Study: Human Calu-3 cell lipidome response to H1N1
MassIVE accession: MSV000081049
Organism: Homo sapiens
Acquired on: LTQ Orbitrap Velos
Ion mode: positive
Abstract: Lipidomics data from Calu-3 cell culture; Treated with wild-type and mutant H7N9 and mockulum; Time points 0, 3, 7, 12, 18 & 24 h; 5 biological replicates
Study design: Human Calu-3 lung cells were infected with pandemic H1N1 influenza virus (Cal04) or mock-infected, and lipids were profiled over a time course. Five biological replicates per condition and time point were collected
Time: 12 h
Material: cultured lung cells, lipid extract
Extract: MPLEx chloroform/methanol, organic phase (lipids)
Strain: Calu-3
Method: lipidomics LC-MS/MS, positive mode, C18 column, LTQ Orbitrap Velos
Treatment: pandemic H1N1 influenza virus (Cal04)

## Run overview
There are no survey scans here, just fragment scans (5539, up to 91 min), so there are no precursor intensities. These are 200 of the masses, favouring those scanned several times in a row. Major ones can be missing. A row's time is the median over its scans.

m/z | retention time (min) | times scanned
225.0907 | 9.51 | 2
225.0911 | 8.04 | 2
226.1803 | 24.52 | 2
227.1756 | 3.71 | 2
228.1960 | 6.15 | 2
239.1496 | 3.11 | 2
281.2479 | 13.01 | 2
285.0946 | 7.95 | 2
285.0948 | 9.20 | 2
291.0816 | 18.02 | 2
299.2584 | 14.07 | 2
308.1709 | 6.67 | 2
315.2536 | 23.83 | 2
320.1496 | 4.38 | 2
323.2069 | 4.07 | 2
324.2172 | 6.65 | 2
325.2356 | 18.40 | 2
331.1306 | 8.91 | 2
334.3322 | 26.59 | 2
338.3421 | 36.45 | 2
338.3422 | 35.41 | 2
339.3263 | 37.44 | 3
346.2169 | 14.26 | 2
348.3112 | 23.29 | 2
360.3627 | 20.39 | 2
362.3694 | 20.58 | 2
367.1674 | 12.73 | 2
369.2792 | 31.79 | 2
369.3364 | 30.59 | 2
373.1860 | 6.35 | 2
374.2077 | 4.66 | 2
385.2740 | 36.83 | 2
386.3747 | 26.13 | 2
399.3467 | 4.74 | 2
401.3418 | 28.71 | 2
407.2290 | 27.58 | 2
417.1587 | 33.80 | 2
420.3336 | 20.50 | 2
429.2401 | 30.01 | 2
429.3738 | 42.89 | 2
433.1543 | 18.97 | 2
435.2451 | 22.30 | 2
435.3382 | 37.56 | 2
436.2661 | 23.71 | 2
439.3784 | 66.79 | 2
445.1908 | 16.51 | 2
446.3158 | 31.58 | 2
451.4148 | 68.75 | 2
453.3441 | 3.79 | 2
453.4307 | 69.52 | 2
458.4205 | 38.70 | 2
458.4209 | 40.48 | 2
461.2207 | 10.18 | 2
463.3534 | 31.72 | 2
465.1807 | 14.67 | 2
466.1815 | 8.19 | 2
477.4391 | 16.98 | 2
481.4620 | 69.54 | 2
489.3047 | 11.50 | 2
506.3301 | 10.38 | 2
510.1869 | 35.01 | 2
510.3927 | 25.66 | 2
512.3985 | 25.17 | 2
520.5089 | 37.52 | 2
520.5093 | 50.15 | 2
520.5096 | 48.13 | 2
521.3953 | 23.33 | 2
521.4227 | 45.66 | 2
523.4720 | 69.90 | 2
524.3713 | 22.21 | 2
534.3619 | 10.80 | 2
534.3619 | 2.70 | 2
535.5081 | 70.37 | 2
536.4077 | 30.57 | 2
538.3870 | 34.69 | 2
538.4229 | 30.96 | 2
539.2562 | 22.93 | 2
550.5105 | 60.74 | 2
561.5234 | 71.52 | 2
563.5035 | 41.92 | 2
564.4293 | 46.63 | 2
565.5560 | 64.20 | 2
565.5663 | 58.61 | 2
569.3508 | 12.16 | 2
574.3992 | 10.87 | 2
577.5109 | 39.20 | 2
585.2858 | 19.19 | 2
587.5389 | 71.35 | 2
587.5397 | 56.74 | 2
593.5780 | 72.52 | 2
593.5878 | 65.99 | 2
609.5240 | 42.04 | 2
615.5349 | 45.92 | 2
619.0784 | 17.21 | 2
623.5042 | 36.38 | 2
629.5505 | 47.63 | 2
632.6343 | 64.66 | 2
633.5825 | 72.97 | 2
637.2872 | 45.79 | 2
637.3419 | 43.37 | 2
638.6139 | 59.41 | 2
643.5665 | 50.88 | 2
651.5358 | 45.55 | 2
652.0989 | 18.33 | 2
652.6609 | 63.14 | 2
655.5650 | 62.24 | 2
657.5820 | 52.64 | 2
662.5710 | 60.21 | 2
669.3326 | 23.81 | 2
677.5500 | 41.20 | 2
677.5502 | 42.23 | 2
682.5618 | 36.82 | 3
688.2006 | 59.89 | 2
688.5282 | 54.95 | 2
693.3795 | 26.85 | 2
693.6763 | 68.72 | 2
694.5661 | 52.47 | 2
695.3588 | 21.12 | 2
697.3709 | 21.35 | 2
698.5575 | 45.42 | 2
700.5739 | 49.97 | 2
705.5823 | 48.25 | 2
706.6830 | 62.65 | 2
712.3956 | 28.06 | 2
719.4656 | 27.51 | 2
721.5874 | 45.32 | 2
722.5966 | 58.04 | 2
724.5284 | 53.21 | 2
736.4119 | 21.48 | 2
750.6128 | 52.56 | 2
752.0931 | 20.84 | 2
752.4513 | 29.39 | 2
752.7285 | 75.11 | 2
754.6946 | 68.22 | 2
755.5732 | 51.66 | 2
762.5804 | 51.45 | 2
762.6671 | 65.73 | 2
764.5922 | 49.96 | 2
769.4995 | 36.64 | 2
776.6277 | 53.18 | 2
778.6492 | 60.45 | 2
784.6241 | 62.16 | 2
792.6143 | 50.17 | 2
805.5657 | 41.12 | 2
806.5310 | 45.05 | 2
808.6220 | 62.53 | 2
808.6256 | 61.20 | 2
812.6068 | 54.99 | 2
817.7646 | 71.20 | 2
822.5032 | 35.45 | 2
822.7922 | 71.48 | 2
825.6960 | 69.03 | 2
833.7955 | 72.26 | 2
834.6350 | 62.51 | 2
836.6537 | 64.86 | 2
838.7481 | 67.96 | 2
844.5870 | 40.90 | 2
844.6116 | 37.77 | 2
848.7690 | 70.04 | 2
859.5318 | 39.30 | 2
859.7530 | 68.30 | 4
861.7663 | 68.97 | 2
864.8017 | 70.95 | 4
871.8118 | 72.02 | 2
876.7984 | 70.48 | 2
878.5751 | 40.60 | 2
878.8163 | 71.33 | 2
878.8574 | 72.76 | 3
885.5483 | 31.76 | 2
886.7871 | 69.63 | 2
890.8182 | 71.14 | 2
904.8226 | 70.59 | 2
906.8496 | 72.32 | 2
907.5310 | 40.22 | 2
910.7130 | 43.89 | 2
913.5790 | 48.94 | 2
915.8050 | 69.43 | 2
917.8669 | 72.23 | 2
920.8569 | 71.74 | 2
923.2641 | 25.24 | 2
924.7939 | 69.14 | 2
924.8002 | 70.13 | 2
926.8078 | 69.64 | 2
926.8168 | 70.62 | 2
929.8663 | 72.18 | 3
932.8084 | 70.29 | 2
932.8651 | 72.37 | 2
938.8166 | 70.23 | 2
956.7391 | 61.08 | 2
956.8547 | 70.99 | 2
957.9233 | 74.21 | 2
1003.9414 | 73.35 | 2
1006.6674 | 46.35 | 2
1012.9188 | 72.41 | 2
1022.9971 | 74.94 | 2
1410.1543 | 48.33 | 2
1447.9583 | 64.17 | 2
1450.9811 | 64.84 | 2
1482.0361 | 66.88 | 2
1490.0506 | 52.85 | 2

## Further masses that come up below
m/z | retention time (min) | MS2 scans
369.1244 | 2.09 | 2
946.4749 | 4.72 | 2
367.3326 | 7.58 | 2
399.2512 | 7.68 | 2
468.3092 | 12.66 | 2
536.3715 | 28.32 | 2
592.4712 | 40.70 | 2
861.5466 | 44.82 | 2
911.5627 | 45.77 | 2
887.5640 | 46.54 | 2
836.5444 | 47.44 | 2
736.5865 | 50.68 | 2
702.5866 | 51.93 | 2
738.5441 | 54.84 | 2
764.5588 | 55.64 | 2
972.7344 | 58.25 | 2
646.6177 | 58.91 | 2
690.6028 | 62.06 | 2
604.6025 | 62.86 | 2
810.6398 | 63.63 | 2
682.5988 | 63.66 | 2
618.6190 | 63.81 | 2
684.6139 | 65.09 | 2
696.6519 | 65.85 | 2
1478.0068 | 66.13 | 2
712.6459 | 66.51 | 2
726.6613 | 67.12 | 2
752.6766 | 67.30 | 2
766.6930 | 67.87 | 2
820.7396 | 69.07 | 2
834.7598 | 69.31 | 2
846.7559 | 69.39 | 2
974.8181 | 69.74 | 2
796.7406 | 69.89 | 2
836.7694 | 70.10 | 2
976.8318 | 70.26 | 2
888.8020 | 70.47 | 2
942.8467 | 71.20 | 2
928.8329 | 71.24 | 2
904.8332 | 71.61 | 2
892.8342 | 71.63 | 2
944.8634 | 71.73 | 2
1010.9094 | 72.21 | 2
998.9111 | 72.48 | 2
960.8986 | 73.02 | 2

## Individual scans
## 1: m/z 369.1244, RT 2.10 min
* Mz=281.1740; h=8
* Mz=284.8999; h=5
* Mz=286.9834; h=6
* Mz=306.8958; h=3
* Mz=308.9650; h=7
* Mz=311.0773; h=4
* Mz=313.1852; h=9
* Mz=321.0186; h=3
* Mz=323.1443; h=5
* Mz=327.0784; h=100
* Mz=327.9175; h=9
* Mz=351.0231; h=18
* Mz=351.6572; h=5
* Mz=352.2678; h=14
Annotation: Likely 2-Isopropylphenyl diphenyl phosphate, CC(C)c1ccccc1OP(=O)(Oc1ccccc1)Oc1ccccc1 or a close isomer (C21H21O4P, [M+H]+). Confidence 0.74.
Annotated peaks:
  327.0784 C18H16O4P+
Ranked candidates for C21H21O4P [M+H]+:
  2-Isopropylphenyl diphenyl phosphate, CC(C)c1ccccc1OP(=O)(Oc1ccccc1)Oc1ccccc1 (0.45)
  diphenyl (4-propan-2-ylphenyl) phosphate, CC(C)c1ccc(OP(=O)(Oc2ccccc2)Oc2ccccc2)cc1 (0.07)
  diphenyl (3-propan-2-ylphenyl) phosphate, CC(C)c1cccc(OP(=O)(Oc2ccccc2)Oc2ccccc2)c1 (0.03)
  something else (0.45)

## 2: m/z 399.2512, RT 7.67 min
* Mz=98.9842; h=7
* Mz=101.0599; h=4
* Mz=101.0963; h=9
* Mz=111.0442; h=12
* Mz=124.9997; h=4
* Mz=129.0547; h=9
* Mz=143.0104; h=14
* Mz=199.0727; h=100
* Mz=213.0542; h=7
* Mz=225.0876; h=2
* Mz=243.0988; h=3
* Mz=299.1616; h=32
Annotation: Tentative: Tri(butoxyethyl)phosphate (C18H39O7P, [M+H]+), CCCCOCCOP(=O)(OCCOCCCC)OCCOCCCC, or a close isomer. Belongs to Organic acids and derivatives / Organic phosphoric acids and derivatives.
Annotated peaks:
  98.9842 H4O4P+
  101.0963 C6H13O+
  124.9997 C2H6O4P+
  143.0104 C2H8O5P+
  199.0727 C6H16O5P+
  225.0876 C8H18O5P+
  243.0988 C8H20O6P+
  299.1616 C12H28O6P+

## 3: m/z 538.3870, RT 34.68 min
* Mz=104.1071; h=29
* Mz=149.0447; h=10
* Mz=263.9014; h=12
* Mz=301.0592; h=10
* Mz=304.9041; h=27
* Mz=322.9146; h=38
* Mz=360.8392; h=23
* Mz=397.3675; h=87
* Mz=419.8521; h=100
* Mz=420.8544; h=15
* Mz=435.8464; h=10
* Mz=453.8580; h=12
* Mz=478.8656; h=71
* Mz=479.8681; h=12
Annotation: [M+H]+ of LPE 22:0, C27H56NO7P (rule-based lipid annotation).
Annotated peaks:
  397.3675 C25H49O3+

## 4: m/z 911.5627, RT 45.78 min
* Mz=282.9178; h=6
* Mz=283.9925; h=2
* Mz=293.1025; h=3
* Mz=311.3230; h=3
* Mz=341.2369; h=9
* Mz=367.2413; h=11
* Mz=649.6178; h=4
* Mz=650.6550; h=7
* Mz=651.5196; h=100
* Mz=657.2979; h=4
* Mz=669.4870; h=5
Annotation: Tentatively the lipid PI 40:6 (C49H83O13P, [M+H]+). A better scan would help confirm this. Confidence 0.66.
Annotated peaks:
  651.5196 C39H71O7+
  669.4870 C38H70O7P+

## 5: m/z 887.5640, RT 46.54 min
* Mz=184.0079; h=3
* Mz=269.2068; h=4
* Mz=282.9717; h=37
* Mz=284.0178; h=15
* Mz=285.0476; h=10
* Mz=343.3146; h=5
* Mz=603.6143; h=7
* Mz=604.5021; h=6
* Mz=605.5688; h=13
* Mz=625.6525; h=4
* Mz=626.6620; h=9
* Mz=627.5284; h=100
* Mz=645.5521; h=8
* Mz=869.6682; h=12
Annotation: Tentatively the lipid PI 38:4 (C47H83O13P, [M+H]+). A better scan would help confirm this. Confidence 0.69.
Annotated peaks:
  284.0178 C11H8O9+•
  605.5688 C43H73O+

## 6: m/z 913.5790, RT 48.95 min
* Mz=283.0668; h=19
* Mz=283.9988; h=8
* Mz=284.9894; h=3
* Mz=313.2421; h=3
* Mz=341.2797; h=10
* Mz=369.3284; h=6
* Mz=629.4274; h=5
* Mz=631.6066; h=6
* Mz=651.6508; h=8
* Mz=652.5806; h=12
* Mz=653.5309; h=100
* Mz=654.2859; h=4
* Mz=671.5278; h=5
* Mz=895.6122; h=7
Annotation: Tentatively the lipid PI 40:5 (C49H85O13P, [M+H]+). A better scan would help confirm this. Confidence 0.70.
Annotated peaks:
  629.4274 C34H61O10+
  652.5806 C44H76O3+•
  671.5278 C42H71O6+

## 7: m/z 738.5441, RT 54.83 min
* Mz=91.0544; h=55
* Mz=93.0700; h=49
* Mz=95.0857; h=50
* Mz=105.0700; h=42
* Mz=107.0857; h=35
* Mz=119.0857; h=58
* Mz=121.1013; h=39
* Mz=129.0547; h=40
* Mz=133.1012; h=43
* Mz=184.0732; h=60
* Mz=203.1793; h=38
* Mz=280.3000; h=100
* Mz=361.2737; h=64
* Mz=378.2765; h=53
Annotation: [M+H]+ of PC O-34:5, C42H76NO7P (rule-based lipid annotation). Only the total of carbons and double bonds is known.
Annotated peaks:
  91.0544 C7H7+
  93.0700 C7H9+
  95.0857 C7H11+
  105.0700 C8H9+
  107.0857 C8H11+
  119.0857 C9H11+
  121.1013 C9H13+
  129.0547 C6H9O3+
  133.1012 C10H13+
  184.0732 C5H15NO4P+
  203.1793 C15H23+
  280.3000 C19H38N+
  361.2737 C23H37O3+
  378.2765 C19H41NO4P+

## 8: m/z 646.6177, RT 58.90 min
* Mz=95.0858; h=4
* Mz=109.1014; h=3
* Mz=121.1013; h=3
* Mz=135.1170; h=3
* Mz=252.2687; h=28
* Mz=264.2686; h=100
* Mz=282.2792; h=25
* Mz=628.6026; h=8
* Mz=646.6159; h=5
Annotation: [M+H]+ of Cer 18:1;O2/24:2, C42H79NO3 (rule-based lipid annotation).
Annotated peaks:
  95.0858 C7H11+
  252.2687 C17H34N+
  264.2686 C18H34N+
  282.2792 C18H36NO+
  628.6026 C42H78NO2+
  646.6159 C42H80NO3+ precursor

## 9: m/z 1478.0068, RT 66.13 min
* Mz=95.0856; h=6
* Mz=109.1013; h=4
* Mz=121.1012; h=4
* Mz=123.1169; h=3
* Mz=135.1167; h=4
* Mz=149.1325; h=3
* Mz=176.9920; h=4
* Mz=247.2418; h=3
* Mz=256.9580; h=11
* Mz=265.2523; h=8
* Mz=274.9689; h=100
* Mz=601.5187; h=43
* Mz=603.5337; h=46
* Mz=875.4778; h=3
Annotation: Tentatively the lipid CL 72:5 (C81H148O17P2, [M+Na]+). Confidence 0.58.
Annotated peaks:
  95.0856 C7H11+
  109.1013 C8H13+
  176.9920 C3H7NaO5P+
  256.9580 C3H8NaO8P2+
  265.2523 C18H33O+
  274.9689 C3H10NaO9P2+

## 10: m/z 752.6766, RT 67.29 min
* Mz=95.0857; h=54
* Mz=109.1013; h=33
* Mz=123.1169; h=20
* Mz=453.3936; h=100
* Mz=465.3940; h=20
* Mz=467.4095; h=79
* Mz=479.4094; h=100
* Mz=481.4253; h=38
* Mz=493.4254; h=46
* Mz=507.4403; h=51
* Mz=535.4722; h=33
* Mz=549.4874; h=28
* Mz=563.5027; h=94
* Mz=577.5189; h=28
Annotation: Level 3: TG 43:1 | C46H86O6 | [M+NH4]+.
Annotated peaks:
  95.0857 C7H11+
  109.1013 C8H13+
  123.1169 C9H15+
  453.3936 C28H53O4+
  465.3940 C29H53O4+
  467.4095 C29H55O4+
  479.4094 C30H55O4+
  481.4253 C30H57O4+
  493.4254 C31H57O4+
  507.4403 C32H59O4+
  535.4722 C34H63O4+
  549.4874 C35H65O4+
  563.5027 C36H67O4+
  577.5189 C37H69O4+

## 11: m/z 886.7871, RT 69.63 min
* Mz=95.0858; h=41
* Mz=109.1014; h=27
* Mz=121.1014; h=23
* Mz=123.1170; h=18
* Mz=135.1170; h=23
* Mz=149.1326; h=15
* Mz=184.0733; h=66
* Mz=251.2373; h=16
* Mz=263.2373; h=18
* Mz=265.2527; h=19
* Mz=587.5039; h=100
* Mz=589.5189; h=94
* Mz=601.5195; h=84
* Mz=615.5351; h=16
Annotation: Level 3: TG 53:4 | C56H100O6 | [M+NH4]+. Sum composition; the individual chains are not resolved.
Annotated peaks:
  95.0858 C7H11+
  109.1014 C8H13+
  121.1014 C9H13+
  123.1170 C9H15+
  135.1170 C10H15+
  149.1326 C11H17+
  251.2373 C17H31O+
  263.2373 C18H31O+
  265.2527 C18H33O+
  587.5039 C38H67O4+
  589.5189 C38H69O4+
  601.5195 C39H69O4+
  615.5351 C40H71O4+

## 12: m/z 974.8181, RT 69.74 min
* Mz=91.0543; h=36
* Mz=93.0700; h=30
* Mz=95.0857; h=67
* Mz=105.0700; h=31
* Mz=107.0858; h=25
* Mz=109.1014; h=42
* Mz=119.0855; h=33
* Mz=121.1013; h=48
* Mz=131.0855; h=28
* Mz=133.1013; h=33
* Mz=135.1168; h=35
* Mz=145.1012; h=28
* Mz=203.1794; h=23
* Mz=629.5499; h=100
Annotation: triacylglycerol; TG 60:9; C63H104O6; [M+NH4]+.
Annotated peaks:
  91.0543 C7H7+
  93.0700 C7H9+
  95.0857 C7H11+
  105.0700 C8H9+
  107.0858 C8H11+
  109.1014 C8H13+
  119.0855 C9H11+
  121.1013 C9H13+
  131.0855 C10H11+
  133.1013 C10H13+
  135.1168 C10H15+
  145.1012 C11H13+
  203.1794 C15H23+
  629.5499 C41H73O4+

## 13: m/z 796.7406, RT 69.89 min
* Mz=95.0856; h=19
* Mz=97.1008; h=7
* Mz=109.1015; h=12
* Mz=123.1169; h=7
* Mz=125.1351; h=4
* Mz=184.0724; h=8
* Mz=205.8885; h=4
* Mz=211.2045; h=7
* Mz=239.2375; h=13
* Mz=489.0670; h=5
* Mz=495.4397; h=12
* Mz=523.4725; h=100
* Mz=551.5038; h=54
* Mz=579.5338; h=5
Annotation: Lipid: TG 46:0 (C49H94O6, [M+NH4]+). Sum composition; the individual chains are not resolved.
Annotated peaks:
  95.0856 C7H11+
  97.1008 C7H13+
  109.1015 C8H13+
  123.1169 C9H15+
  239.2375 C16H31O+
  495.4397 C31H59O4+
  523.4725 C33H63O4+
  551.5038 C35H67O4+
  579.5338 C37H71O4+

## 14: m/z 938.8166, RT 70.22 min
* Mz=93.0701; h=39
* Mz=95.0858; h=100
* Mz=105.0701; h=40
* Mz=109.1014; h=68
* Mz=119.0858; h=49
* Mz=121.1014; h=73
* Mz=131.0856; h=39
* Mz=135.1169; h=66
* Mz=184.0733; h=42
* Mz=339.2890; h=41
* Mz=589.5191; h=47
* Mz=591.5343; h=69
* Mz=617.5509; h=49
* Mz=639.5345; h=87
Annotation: Lipid: TG 57:6 (C60H104O6, [M+NH4]+).
Annotated peaks:
  93.0701 C7H9+
  95.0858 C7H11+
  105.0701 C8H9+
  109.1014 C8H13+
  119.0858 C9H11+
  121.1014 C9H13+
  131.0856 C10H11+
  135.1169 C10H15+
  339.2890 C21H39O3+
  589.5191 C38H69O4+
  591.5343 C38H71O4+
  617.5509 C40H73O4+
  639.5345 C42H71O4+

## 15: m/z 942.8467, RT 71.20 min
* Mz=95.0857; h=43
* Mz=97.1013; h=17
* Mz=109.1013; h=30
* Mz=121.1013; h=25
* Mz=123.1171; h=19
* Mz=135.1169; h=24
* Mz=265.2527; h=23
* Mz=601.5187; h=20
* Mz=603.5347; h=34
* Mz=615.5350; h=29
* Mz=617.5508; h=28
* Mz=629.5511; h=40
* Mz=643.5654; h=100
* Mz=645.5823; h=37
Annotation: [M+NH4]+ of TG 57:4, C60H108O6 (rule-based lipid annotation).
Annotated peaks:
  95.0857 C7H11+
  97.1013 C7H13+
  109.1013 C8H13+
  121.1013 C9H13+
  123.1171 C9H15+
  135.1169 C10H15+
  265.2527 C18H33O+
  601.5187 C39H69O4+
  603.5347 C39H71O4+
  615.5350 C40H71O4+
  617.5508 C40H73O4+
  629.5511 C41H73O4+
  643.5654 C42H75O4+
  645.5823 C42H77O4+

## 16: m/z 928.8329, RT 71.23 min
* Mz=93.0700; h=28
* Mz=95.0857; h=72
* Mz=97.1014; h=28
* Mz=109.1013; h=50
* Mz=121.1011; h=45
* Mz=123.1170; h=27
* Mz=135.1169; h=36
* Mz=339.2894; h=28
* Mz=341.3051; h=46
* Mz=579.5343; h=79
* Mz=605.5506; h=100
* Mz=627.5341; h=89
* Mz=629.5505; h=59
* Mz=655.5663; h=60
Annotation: [M+NH4]+ of TG 56:4, C59H106O6 (rule-based lipid annotation).
Annotated peaks:
  93.0700 C7H9+
  95.0857 C7H11+
  97.1014 C7H13+
  109.1013 C8H13+
  121.1011 C9H13+
  123.1170 C9H15+
  135.1169 C10H15+
  339.2894 C21H39O3+
  341.3051 C21H41O3+
  579.5343 C37H71O4+
  605.5506 C39H73O4+
  627.5341 C41H71O4+
  629.5505 C41H73O4+
  655.5663 C43H75O4+

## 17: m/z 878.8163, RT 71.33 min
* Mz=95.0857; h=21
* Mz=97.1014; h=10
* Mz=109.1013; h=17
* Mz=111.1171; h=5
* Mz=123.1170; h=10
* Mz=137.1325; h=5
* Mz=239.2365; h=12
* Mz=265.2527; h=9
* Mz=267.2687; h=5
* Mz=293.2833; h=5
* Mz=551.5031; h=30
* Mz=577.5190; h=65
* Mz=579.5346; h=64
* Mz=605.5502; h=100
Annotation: [M+NH4]+ of TG 52:1, C55H104O6 (rule-based lipid annotation).
Annotated peaks:
  95.0857 C7H11+
  97.1014 C7H13+
  109.1013 C8H13+
  111.1171 C8H15+
  123.1170 C9H15+
  137.1325 C10H17+
  239.2365 C16H31O+
  265.2527 C18H33O+
  267.2687 C18H35O+
  293.2833 C20H37O+
  551.5031 C35H67O4+
  577.5190 C37H69O4+
  579.5346 C37H71O4+
  605.5502 C39H73O4+

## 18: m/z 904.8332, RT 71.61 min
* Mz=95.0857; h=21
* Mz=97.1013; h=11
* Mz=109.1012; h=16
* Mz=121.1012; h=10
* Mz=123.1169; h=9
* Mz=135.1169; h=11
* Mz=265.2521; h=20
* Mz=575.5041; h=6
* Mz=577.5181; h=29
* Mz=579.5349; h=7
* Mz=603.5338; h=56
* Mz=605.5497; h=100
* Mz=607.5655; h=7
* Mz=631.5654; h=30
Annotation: Level 3: TG 54:2 | C57H106O6 | [M+NH4]+.
Annotated peaks:
  95.0857 C7H11+
  97.1013 C7H13+
  109.1012 C8H13+
  121.1012 C9H13+
  123.1169 C9H15+
  135.1169 C10H15+
  265.2521 C18H33O+
  575.5041 C37H67O4+
  577.5181 C37H69O4+
  579.5349 C37H71O4+
  603.5338 C39H71O4+
  605.5497 C39H73O4+
  607.5655 C39H75O4+
  631.5654 C41H75O4+

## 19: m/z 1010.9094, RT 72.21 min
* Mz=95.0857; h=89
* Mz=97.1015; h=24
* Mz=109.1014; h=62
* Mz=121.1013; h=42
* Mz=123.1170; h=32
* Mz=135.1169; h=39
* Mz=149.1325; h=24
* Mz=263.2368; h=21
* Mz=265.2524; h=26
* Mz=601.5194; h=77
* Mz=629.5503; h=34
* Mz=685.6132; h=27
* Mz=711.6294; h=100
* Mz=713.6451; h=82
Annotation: [M+NH4]+ of TG 62:5, C65H116O6 (rule-based lipid annotation).
Annotated peaks:
  95.0857 C7H11+
  97.1015 C7H13+
  109.1014 C8H13+
  121.1013 C9H13+
  123.1170 C9H15+
  135.1169 C10H15+
  149.1325 C11H17+
  263.2368 C18H31O+
  265.2524 C18H33O+
  601.5194 C39H69O4+
  629.5503 C41H73O4+
  685.6132 C45H81O4+
  711.6294 C47H83O4+
  713.6451 C47H85O4+

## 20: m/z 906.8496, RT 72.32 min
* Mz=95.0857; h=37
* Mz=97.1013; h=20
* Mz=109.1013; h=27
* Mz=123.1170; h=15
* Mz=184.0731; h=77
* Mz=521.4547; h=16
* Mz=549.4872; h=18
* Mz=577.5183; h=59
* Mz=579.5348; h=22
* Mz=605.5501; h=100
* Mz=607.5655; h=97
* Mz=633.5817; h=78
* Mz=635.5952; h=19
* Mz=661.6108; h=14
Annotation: Lipid: TG 54:1 (C57H108O6, [M+NH4]+).
Annotated peaks:
  95.0857 C7H11+
  97.1013 C7H13+
  109.1013 C8H13+
  123.1170 C9H15+
  521.4547 C33H61O4+
  549.4872 C35H65O4+
  577.5183 C37H69O4+
  579.5348 C37H71O4+
  605.5501 C39H73O4+
  607.5655 C39H75O4+
  633.5817 C41H77O4+
  635.5952 C41H79O4+
  661.6108 C43H81O4+

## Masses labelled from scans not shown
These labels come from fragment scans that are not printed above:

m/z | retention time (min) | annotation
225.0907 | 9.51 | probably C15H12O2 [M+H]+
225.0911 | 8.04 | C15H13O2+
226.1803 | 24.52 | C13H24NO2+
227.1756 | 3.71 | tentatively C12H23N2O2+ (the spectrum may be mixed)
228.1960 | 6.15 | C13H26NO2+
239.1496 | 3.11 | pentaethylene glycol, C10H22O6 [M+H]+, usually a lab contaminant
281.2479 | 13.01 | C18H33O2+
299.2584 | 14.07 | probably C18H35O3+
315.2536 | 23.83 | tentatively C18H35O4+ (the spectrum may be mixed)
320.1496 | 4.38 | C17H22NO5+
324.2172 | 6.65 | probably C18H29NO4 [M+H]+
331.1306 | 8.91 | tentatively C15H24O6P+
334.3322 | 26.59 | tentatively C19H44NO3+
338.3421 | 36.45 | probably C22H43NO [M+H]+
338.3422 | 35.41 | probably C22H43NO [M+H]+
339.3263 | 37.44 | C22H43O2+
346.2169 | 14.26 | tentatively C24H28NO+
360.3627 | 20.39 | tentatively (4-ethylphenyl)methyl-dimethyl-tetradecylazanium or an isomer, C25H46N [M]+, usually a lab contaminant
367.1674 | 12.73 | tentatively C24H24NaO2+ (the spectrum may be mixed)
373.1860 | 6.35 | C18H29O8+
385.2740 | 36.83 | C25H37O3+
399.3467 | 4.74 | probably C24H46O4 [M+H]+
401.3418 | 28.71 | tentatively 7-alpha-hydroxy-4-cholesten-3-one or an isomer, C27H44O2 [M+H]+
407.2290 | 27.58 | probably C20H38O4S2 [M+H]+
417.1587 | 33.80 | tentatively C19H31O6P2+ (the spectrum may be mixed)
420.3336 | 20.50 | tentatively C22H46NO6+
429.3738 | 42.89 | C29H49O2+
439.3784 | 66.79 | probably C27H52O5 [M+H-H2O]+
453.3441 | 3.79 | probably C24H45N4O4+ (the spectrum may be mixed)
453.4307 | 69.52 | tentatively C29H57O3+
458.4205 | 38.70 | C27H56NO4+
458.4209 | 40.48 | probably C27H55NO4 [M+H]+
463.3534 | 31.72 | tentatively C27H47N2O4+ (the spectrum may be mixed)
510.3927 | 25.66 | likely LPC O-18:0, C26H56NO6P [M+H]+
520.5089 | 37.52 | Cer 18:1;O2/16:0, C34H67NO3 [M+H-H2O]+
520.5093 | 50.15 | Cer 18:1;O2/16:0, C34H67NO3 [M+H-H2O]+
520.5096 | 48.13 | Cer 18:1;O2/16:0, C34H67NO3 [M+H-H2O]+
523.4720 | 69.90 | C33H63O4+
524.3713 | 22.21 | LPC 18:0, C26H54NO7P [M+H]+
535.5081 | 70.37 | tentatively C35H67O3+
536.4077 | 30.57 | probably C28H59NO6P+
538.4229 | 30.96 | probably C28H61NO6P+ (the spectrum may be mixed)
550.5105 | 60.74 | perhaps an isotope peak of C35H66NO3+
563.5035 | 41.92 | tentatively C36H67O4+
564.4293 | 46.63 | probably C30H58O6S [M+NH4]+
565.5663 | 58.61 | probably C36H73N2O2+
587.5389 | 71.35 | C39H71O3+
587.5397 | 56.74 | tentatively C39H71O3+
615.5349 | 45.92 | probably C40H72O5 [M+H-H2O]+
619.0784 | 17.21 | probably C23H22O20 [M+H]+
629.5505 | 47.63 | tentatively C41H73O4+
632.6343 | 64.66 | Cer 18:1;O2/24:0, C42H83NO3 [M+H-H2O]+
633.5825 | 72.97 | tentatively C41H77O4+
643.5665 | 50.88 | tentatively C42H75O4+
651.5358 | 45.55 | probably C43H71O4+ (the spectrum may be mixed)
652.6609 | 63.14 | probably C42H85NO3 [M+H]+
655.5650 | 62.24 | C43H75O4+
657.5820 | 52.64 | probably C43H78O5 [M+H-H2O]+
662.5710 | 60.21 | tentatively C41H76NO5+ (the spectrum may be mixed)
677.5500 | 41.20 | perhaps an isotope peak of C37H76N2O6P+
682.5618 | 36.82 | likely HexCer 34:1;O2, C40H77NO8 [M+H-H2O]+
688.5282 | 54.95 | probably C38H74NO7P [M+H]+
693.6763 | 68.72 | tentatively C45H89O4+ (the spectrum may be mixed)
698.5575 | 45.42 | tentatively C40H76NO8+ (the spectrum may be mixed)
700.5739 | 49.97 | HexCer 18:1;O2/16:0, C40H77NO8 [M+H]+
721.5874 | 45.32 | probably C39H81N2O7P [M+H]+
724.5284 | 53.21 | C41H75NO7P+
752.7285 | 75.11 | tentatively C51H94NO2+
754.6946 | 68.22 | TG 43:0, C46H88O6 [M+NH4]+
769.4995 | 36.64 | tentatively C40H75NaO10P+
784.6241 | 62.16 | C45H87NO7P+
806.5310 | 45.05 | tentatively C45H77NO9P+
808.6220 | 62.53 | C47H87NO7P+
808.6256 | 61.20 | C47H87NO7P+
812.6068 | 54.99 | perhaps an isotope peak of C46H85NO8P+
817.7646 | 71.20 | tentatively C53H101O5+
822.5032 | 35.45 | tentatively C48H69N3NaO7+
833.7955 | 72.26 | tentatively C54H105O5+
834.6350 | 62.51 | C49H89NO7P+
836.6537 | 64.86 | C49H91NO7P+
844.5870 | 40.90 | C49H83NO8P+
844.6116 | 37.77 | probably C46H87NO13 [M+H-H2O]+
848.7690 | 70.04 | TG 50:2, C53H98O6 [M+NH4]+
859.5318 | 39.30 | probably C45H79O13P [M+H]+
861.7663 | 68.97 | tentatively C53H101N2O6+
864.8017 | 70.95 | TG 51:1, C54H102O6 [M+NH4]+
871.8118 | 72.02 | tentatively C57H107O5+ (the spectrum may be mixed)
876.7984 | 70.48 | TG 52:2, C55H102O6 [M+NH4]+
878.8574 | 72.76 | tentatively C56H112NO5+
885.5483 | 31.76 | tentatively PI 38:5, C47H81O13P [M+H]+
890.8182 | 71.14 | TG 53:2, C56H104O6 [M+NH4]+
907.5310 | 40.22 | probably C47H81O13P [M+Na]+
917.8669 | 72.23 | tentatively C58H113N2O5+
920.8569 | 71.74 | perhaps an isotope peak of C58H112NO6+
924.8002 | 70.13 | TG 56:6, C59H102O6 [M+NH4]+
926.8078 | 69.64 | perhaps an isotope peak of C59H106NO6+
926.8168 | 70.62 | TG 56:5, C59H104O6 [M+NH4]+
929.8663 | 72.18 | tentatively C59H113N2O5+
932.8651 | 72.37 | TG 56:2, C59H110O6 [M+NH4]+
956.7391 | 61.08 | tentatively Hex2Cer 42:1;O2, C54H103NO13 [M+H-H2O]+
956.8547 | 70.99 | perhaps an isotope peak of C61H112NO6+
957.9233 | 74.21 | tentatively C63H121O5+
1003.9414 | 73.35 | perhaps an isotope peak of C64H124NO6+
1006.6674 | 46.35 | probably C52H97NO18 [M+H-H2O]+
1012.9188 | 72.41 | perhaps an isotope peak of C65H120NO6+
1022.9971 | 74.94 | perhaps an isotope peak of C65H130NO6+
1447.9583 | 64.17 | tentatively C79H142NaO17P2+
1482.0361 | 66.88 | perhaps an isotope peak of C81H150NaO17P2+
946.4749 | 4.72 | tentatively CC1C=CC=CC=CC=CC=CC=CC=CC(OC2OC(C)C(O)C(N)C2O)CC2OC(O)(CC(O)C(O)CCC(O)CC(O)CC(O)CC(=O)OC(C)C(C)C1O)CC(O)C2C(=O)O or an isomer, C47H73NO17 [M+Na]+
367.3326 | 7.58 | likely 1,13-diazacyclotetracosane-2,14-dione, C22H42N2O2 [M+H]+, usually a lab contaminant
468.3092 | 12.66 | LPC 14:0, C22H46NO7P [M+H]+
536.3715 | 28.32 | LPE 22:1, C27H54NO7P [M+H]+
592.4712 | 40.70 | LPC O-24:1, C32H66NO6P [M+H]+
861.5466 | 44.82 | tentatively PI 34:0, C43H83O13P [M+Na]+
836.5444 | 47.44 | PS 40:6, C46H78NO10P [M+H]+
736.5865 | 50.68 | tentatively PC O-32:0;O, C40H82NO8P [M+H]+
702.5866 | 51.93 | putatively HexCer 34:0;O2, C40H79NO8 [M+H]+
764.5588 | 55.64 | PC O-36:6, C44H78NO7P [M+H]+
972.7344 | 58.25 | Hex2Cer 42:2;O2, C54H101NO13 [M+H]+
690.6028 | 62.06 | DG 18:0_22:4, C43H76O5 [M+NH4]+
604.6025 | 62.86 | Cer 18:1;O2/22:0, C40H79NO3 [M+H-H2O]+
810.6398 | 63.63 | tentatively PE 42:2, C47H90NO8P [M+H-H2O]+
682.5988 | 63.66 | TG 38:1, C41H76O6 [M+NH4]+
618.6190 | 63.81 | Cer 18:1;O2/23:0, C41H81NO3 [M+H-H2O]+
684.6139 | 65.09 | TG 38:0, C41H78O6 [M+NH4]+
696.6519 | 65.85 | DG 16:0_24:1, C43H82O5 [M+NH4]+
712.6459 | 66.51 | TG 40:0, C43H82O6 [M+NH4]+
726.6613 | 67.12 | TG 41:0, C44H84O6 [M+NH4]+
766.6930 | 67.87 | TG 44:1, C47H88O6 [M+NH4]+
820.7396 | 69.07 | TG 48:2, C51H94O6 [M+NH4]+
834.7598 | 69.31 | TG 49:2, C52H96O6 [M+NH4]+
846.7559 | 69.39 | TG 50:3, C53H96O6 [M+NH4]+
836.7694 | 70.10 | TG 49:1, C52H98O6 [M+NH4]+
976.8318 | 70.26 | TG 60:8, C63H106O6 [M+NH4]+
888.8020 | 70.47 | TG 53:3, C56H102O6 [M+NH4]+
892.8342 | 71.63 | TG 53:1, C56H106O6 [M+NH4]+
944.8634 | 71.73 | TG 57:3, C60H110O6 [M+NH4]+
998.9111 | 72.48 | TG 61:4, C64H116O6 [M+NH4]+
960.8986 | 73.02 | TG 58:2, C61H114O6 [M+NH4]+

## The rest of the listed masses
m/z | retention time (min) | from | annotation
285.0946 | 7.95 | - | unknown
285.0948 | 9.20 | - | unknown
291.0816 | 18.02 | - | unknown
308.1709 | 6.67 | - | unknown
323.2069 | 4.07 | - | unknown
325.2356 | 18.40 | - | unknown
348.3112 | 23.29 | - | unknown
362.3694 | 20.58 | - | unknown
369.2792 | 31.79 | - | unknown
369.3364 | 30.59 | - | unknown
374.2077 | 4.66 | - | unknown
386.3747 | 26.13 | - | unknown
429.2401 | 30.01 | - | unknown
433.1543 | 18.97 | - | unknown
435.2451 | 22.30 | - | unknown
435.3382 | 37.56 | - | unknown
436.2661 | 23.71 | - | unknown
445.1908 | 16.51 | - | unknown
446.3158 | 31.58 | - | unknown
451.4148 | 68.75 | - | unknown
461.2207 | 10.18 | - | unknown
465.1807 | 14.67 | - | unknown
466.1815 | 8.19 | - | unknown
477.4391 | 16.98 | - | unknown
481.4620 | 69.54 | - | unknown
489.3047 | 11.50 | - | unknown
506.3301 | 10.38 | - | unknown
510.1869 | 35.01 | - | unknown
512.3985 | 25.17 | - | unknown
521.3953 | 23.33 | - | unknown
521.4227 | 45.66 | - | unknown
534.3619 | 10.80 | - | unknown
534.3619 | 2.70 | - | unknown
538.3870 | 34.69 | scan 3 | LPE 22:0, C27H56NO7P [M+H]+
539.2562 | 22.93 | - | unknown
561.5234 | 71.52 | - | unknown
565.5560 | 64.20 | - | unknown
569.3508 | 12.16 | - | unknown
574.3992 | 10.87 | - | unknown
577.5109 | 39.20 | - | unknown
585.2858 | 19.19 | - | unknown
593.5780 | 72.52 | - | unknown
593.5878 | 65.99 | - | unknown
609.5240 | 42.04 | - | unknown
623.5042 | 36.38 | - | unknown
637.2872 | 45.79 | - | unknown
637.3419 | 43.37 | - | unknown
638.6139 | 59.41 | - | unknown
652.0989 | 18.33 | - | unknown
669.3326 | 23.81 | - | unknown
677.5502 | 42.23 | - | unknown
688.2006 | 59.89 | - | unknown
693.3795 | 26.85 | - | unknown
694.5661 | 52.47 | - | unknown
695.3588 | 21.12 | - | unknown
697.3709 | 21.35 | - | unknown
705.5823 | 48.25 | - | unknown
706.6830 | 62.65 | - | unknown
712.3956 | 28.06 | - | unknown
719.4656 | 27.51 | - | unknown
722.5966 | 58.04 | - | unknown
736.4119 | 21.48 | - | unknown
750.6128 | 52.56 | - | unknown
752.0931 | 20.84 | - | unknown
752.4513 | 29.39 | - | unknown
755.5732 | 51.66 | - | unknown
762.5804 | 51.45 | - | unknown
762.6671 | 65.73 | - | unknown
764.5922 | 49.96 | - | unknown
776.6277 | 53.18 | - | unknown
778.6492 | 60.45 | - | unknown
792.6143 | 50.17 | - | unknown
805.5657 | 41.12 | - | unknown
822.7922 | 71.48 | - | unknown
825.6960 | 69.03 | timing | probably [M+Na]+ of the molecule that gives 820.7396 (TG 48:2)
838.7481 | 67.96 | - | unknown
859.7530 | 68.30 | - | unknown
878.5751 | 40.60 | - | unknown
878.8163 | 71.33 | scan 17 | TG 52:1, C55H104O6 [M+NH4]+
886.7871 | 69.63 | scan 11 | TG 53:4, C56H100O6 [M+NH4]+
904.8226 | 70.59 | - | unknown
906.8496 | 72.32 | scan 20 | TG 54:1, C57H108O6 [M+NH4]+
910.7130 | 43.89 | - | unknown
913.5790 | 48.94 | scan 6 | tentatively PI 40:5, C49H85O13P [M+H]+
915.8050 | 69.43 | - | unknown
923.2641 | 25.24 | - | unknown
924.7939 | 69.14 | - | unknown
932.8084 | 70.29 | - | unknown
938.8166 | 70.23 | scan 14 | TG 57:6, C60H104O6 [M+NH4]+
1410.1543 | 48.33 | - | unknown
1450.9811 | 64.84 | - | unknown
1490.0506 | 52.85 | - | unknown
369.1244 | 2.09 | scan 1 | likely 2-Isopropylphenyl diphenyl phosphate or an isomer, C21H21O4P [M+H]+, usually a lab contaminant
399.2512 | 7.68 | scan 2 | tentatively Tri(butoxyethyl)phosphate or an isomer, C18H39O7P [M+H]+, usually a lab contaminant
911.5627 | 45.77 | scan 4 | tentatively PI 40:6, C49H83O13P [M+H]+
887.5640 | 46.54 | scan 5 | tentatively PI 38:4, C47H83O13P [M+H]+
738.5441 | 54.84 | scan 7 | PC O-34:5, C42H76NO7P [M+H]+
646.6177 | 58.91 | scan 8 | Cer 18:1;O2/24:2, C42H79NO3 [M+H]+
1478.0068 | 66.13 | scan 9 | tentatively CL 72:5, C81H148O17P2 [M+Na]+
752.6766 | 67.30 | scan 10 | TG 43:1, C46H86O6 [M+NH4]+
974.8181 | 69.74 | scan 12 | TG 60:9, C63H104O6 [M+NH4]+
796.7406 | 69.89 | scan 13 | TG 46:0, C49H94O6 [M+NH4]+
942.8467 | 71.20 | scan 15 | TG 57:4, C60H108O6 [M+NH4]+
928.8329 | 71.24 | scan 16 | TG 56:4, C59H106O6 [M+NH4]+
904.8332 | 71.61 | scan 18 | TG 54:2, C57H106O6 [M+NH4]+
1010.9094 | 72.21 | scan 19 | TG 62:5, C65H116O6 [M+NH4]+

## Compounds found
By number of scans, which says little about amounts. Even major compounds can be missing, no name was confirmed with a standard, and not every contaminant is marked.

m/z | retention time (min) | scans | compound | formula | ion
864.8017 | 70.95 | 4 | TG 51:1 | C54H102O6 | [M+NH4]+
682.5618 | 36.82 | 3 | likely HexCer 34:1;O2 | C40H77NO8 | [M+H-H2O]+
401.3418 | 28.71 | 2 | tentatively 7-alpha-hydroxy-4-cholesten-3-one or an isomer | C27H44O2 | [M+H]+
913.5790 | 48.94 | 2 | tentatively PI 40:5 | C49H85O13P | [M+H]+
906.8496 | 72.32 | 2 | TG 54:1 | C57H108O6 | [M+NH4]+
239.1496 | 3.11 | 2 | pentaethylene glycol, usually a lab contaminant | C10H22O6 | [M+H]+
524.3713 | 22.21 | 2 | LPC 18:0 | C26H54NO7P | [M+H]+
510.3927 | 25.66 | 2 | likely LPC O-18:0 | C26H56NO6P | [M+H]+
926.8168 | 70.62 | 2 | TG 56:5 | C59H104O6 | [M+NH4]+
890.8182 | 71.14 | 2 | TG 53:2 | C56H104O6 | [M+NH4]+
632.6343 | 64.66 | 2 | Cer 18:1;O2/24:0 | C42H83NO3 | [M+H-H2O]+
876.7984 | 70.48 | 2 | TG 52:2 | C55H102O6 | [M+NH4]+
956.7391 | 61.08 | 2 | tentatively Hex2Cer 42:1;O2 | C54H103NO13 | [M+H-H2O]+
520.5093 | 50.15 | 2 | Cer 18:1;O2/16:0 | C34H67NO3 | [M+H-H2O]+
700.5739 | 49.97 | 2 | HexCer 18:1;O2/16:0 | C40H77NO8 | [M+H]+
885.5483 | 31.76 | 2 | tentatively PI 38:5 | C47H81O13P | [M+H]+
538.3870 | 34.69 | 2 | LPE 22:0 | C27H56NO7P | [M+H]+
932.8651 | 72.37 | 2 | TG 56:2 | C59H110O6 | [M+NH4]+
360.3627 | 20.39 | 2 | tentatively (4-ethylphenyl)methyl-dimethyl-tetradecylazanium or an isomer, usually a lab contaminant | C25H46N | [M]+
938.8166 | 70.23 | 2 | TG 57:6 | C60H104O6 | [M+NH4]+
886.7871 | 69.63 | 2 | TG 53:4 | C56H100O6 | [M+NH4]+
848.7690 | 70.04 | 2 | TG 50:2 | C53H98O6 | [M+NH4]+
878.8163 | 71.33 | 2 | TG 52:1 | C55H104O6 | [M+NH4]+
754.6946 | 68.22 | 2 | TG 43:0 | C46H88O6 | [M+NH4]+
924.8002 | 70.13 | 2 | TG 56:6 | C59H102O6 | [M+NH4]+
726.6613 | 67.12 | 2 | TG 41:0 | C44H84O6 | [M+NH4]+
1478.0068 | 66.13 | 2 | tentatively CL 72:5 | C81H148O17P2 | [M+Na]+
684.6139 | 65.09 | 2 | TG 38:0 | C41H78O6 | [M+NH4]+
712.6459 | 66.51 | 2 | TG 40:0 | C43H82O6 | [M+NH4]+
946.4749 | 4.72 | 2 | tentatively CC1C=CC=CC=CC=CC=CC=CC=CC(OC2OC(C)C(O)C(N)C2O)CC2OC(O)(CC(O)C(O)CCC(O)CC(O)CC(O)CC(=O)OC(C)C(C)C1O)CC(O)C2C(=O)O or an isomer | C47H73NO17 | [M+Na]+
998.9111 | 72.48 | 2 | TG 61:4 | C64H116O6 | [M+NH4]+
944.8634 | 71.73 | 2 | TG 57:3 | C60H110O6 | [M+NH4]+
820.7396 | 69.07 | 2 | TG 48:2 | C51H94O6 | [M+NH4]+
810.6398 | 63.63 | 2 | tentatively PE 42:2 | C47H90NO8P | [M+H-H2O]+
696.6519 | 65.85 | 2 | DG 16:0_24:1 | C43H82O5 | [M+NH4]+
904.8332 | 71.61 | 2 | TG 54:2 | C57H106O6 | [M+NH4]+
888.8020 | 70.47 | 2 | TG 53:3 | C56H102O6 | [M+NH4]+
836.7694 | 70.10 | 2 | TG 49:1 | C52H98O6 | [M+NH4]+
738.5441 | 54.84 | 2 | PC O-34:5 | C42H76NO7P | [M+H]+
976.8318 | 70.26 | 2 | TG 60:8 | C63H106O6 | [M+NH4]+
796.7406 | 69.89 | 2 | TG 46:0 | C49H94O6 | [M+NH4]+
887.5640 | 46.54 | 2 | tentatively PI 38:4 | C47H83O13P | [M+H]+
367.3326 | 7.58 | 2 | likely 1,13-diazacyclotetracosane-2,14-dione, usually a lab contaminant | C22H42N2O2 | [M+H]+
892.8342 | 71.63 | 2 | TG 53:1 | C56H106O6 | [M+NH4]+
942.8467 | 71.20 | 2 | TG 57:4 | C60H108O6 | [M+NH4]+
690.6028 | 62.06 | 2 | DG 18:0_22:4 | C43H76O5 | [M+NH4]+
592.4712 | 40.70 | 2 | LPC O-24:1 | C32H66NO6P | [M+H]+
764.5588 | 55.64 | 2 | PC O-36:6 | C44H78NO7P | [M+H]+
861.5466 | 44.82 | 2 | tentatively PI 34:0 | C43H83O13P | [M+Na]+
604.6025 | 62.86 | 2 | Cer 18:1;O2/22:0 | C40H79NO3 | [M+H-H2O]+
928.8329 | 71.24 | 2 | TG 56:4 | C59H106O6 | [M+NH4]+
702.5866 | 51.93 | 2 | putatively HexCer 34:0;O2 | C40H79NO8 | [M+H]+
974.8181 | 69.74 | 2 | TG 60:9 | C63H104O6 | [M+NH4]+
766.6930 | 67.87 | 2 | TG 44:1 | C47H88O6 | [M+NH4]+
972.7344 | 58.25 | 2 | Hex2Cer 42:2;O2 | C54H101NO13 | [M+H]+
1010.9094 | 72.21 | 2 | TG 62:5 | C65H116O6 | [M+NH4]+
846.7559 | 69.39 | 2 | TG 50:3 | C53H96O6 | [M+NH4]+
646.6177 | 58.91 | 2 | Cer 18:1;O2/24:2 | C42H79NO3 | [M+H]+
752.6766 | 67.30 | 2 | TG 43:1 | C46H86O6 | [M+NH4]+
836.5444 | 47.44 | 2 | PS 40:6 | C46H78NO10P | [M+H]+
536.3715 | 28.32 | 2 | LPE 22:1 | C27H54NO7P | [M+H]+
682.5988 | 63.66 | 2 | TG 38:1 | C41H76O6 | [M+NH4]+
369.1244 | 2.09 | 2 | likely 2-Isopropylphenyl diphenyl phosphate or an isomer, usually a lab contaminant | C21H21O4P | [M+H]+
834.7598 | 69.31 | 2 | TG 49:2 | C52H96O6 | [M+NH4]+
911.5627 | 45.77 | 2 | tentatively PI 40:6 | C49H83O13P | [M+H]+
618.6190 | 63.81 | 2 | Cer 18:1;O2/23:0 | C41H81NO3 | [M+H-H2O]+
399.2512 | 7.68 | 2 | tentatively Tri(butoxyethyl)phosphate or an isomer, usually a lab contaminant | C18H39O7P | [M+H]+
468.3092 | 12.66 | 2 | LPC 14:0 | C22H46NO7P | [M+H]+
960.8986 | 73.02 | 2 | TG 58:2 | C61H114O6 | [M+NH4]+
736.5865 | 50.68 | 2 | tentatively PC O-32:0;O | C40H82NO8P | [M+H]+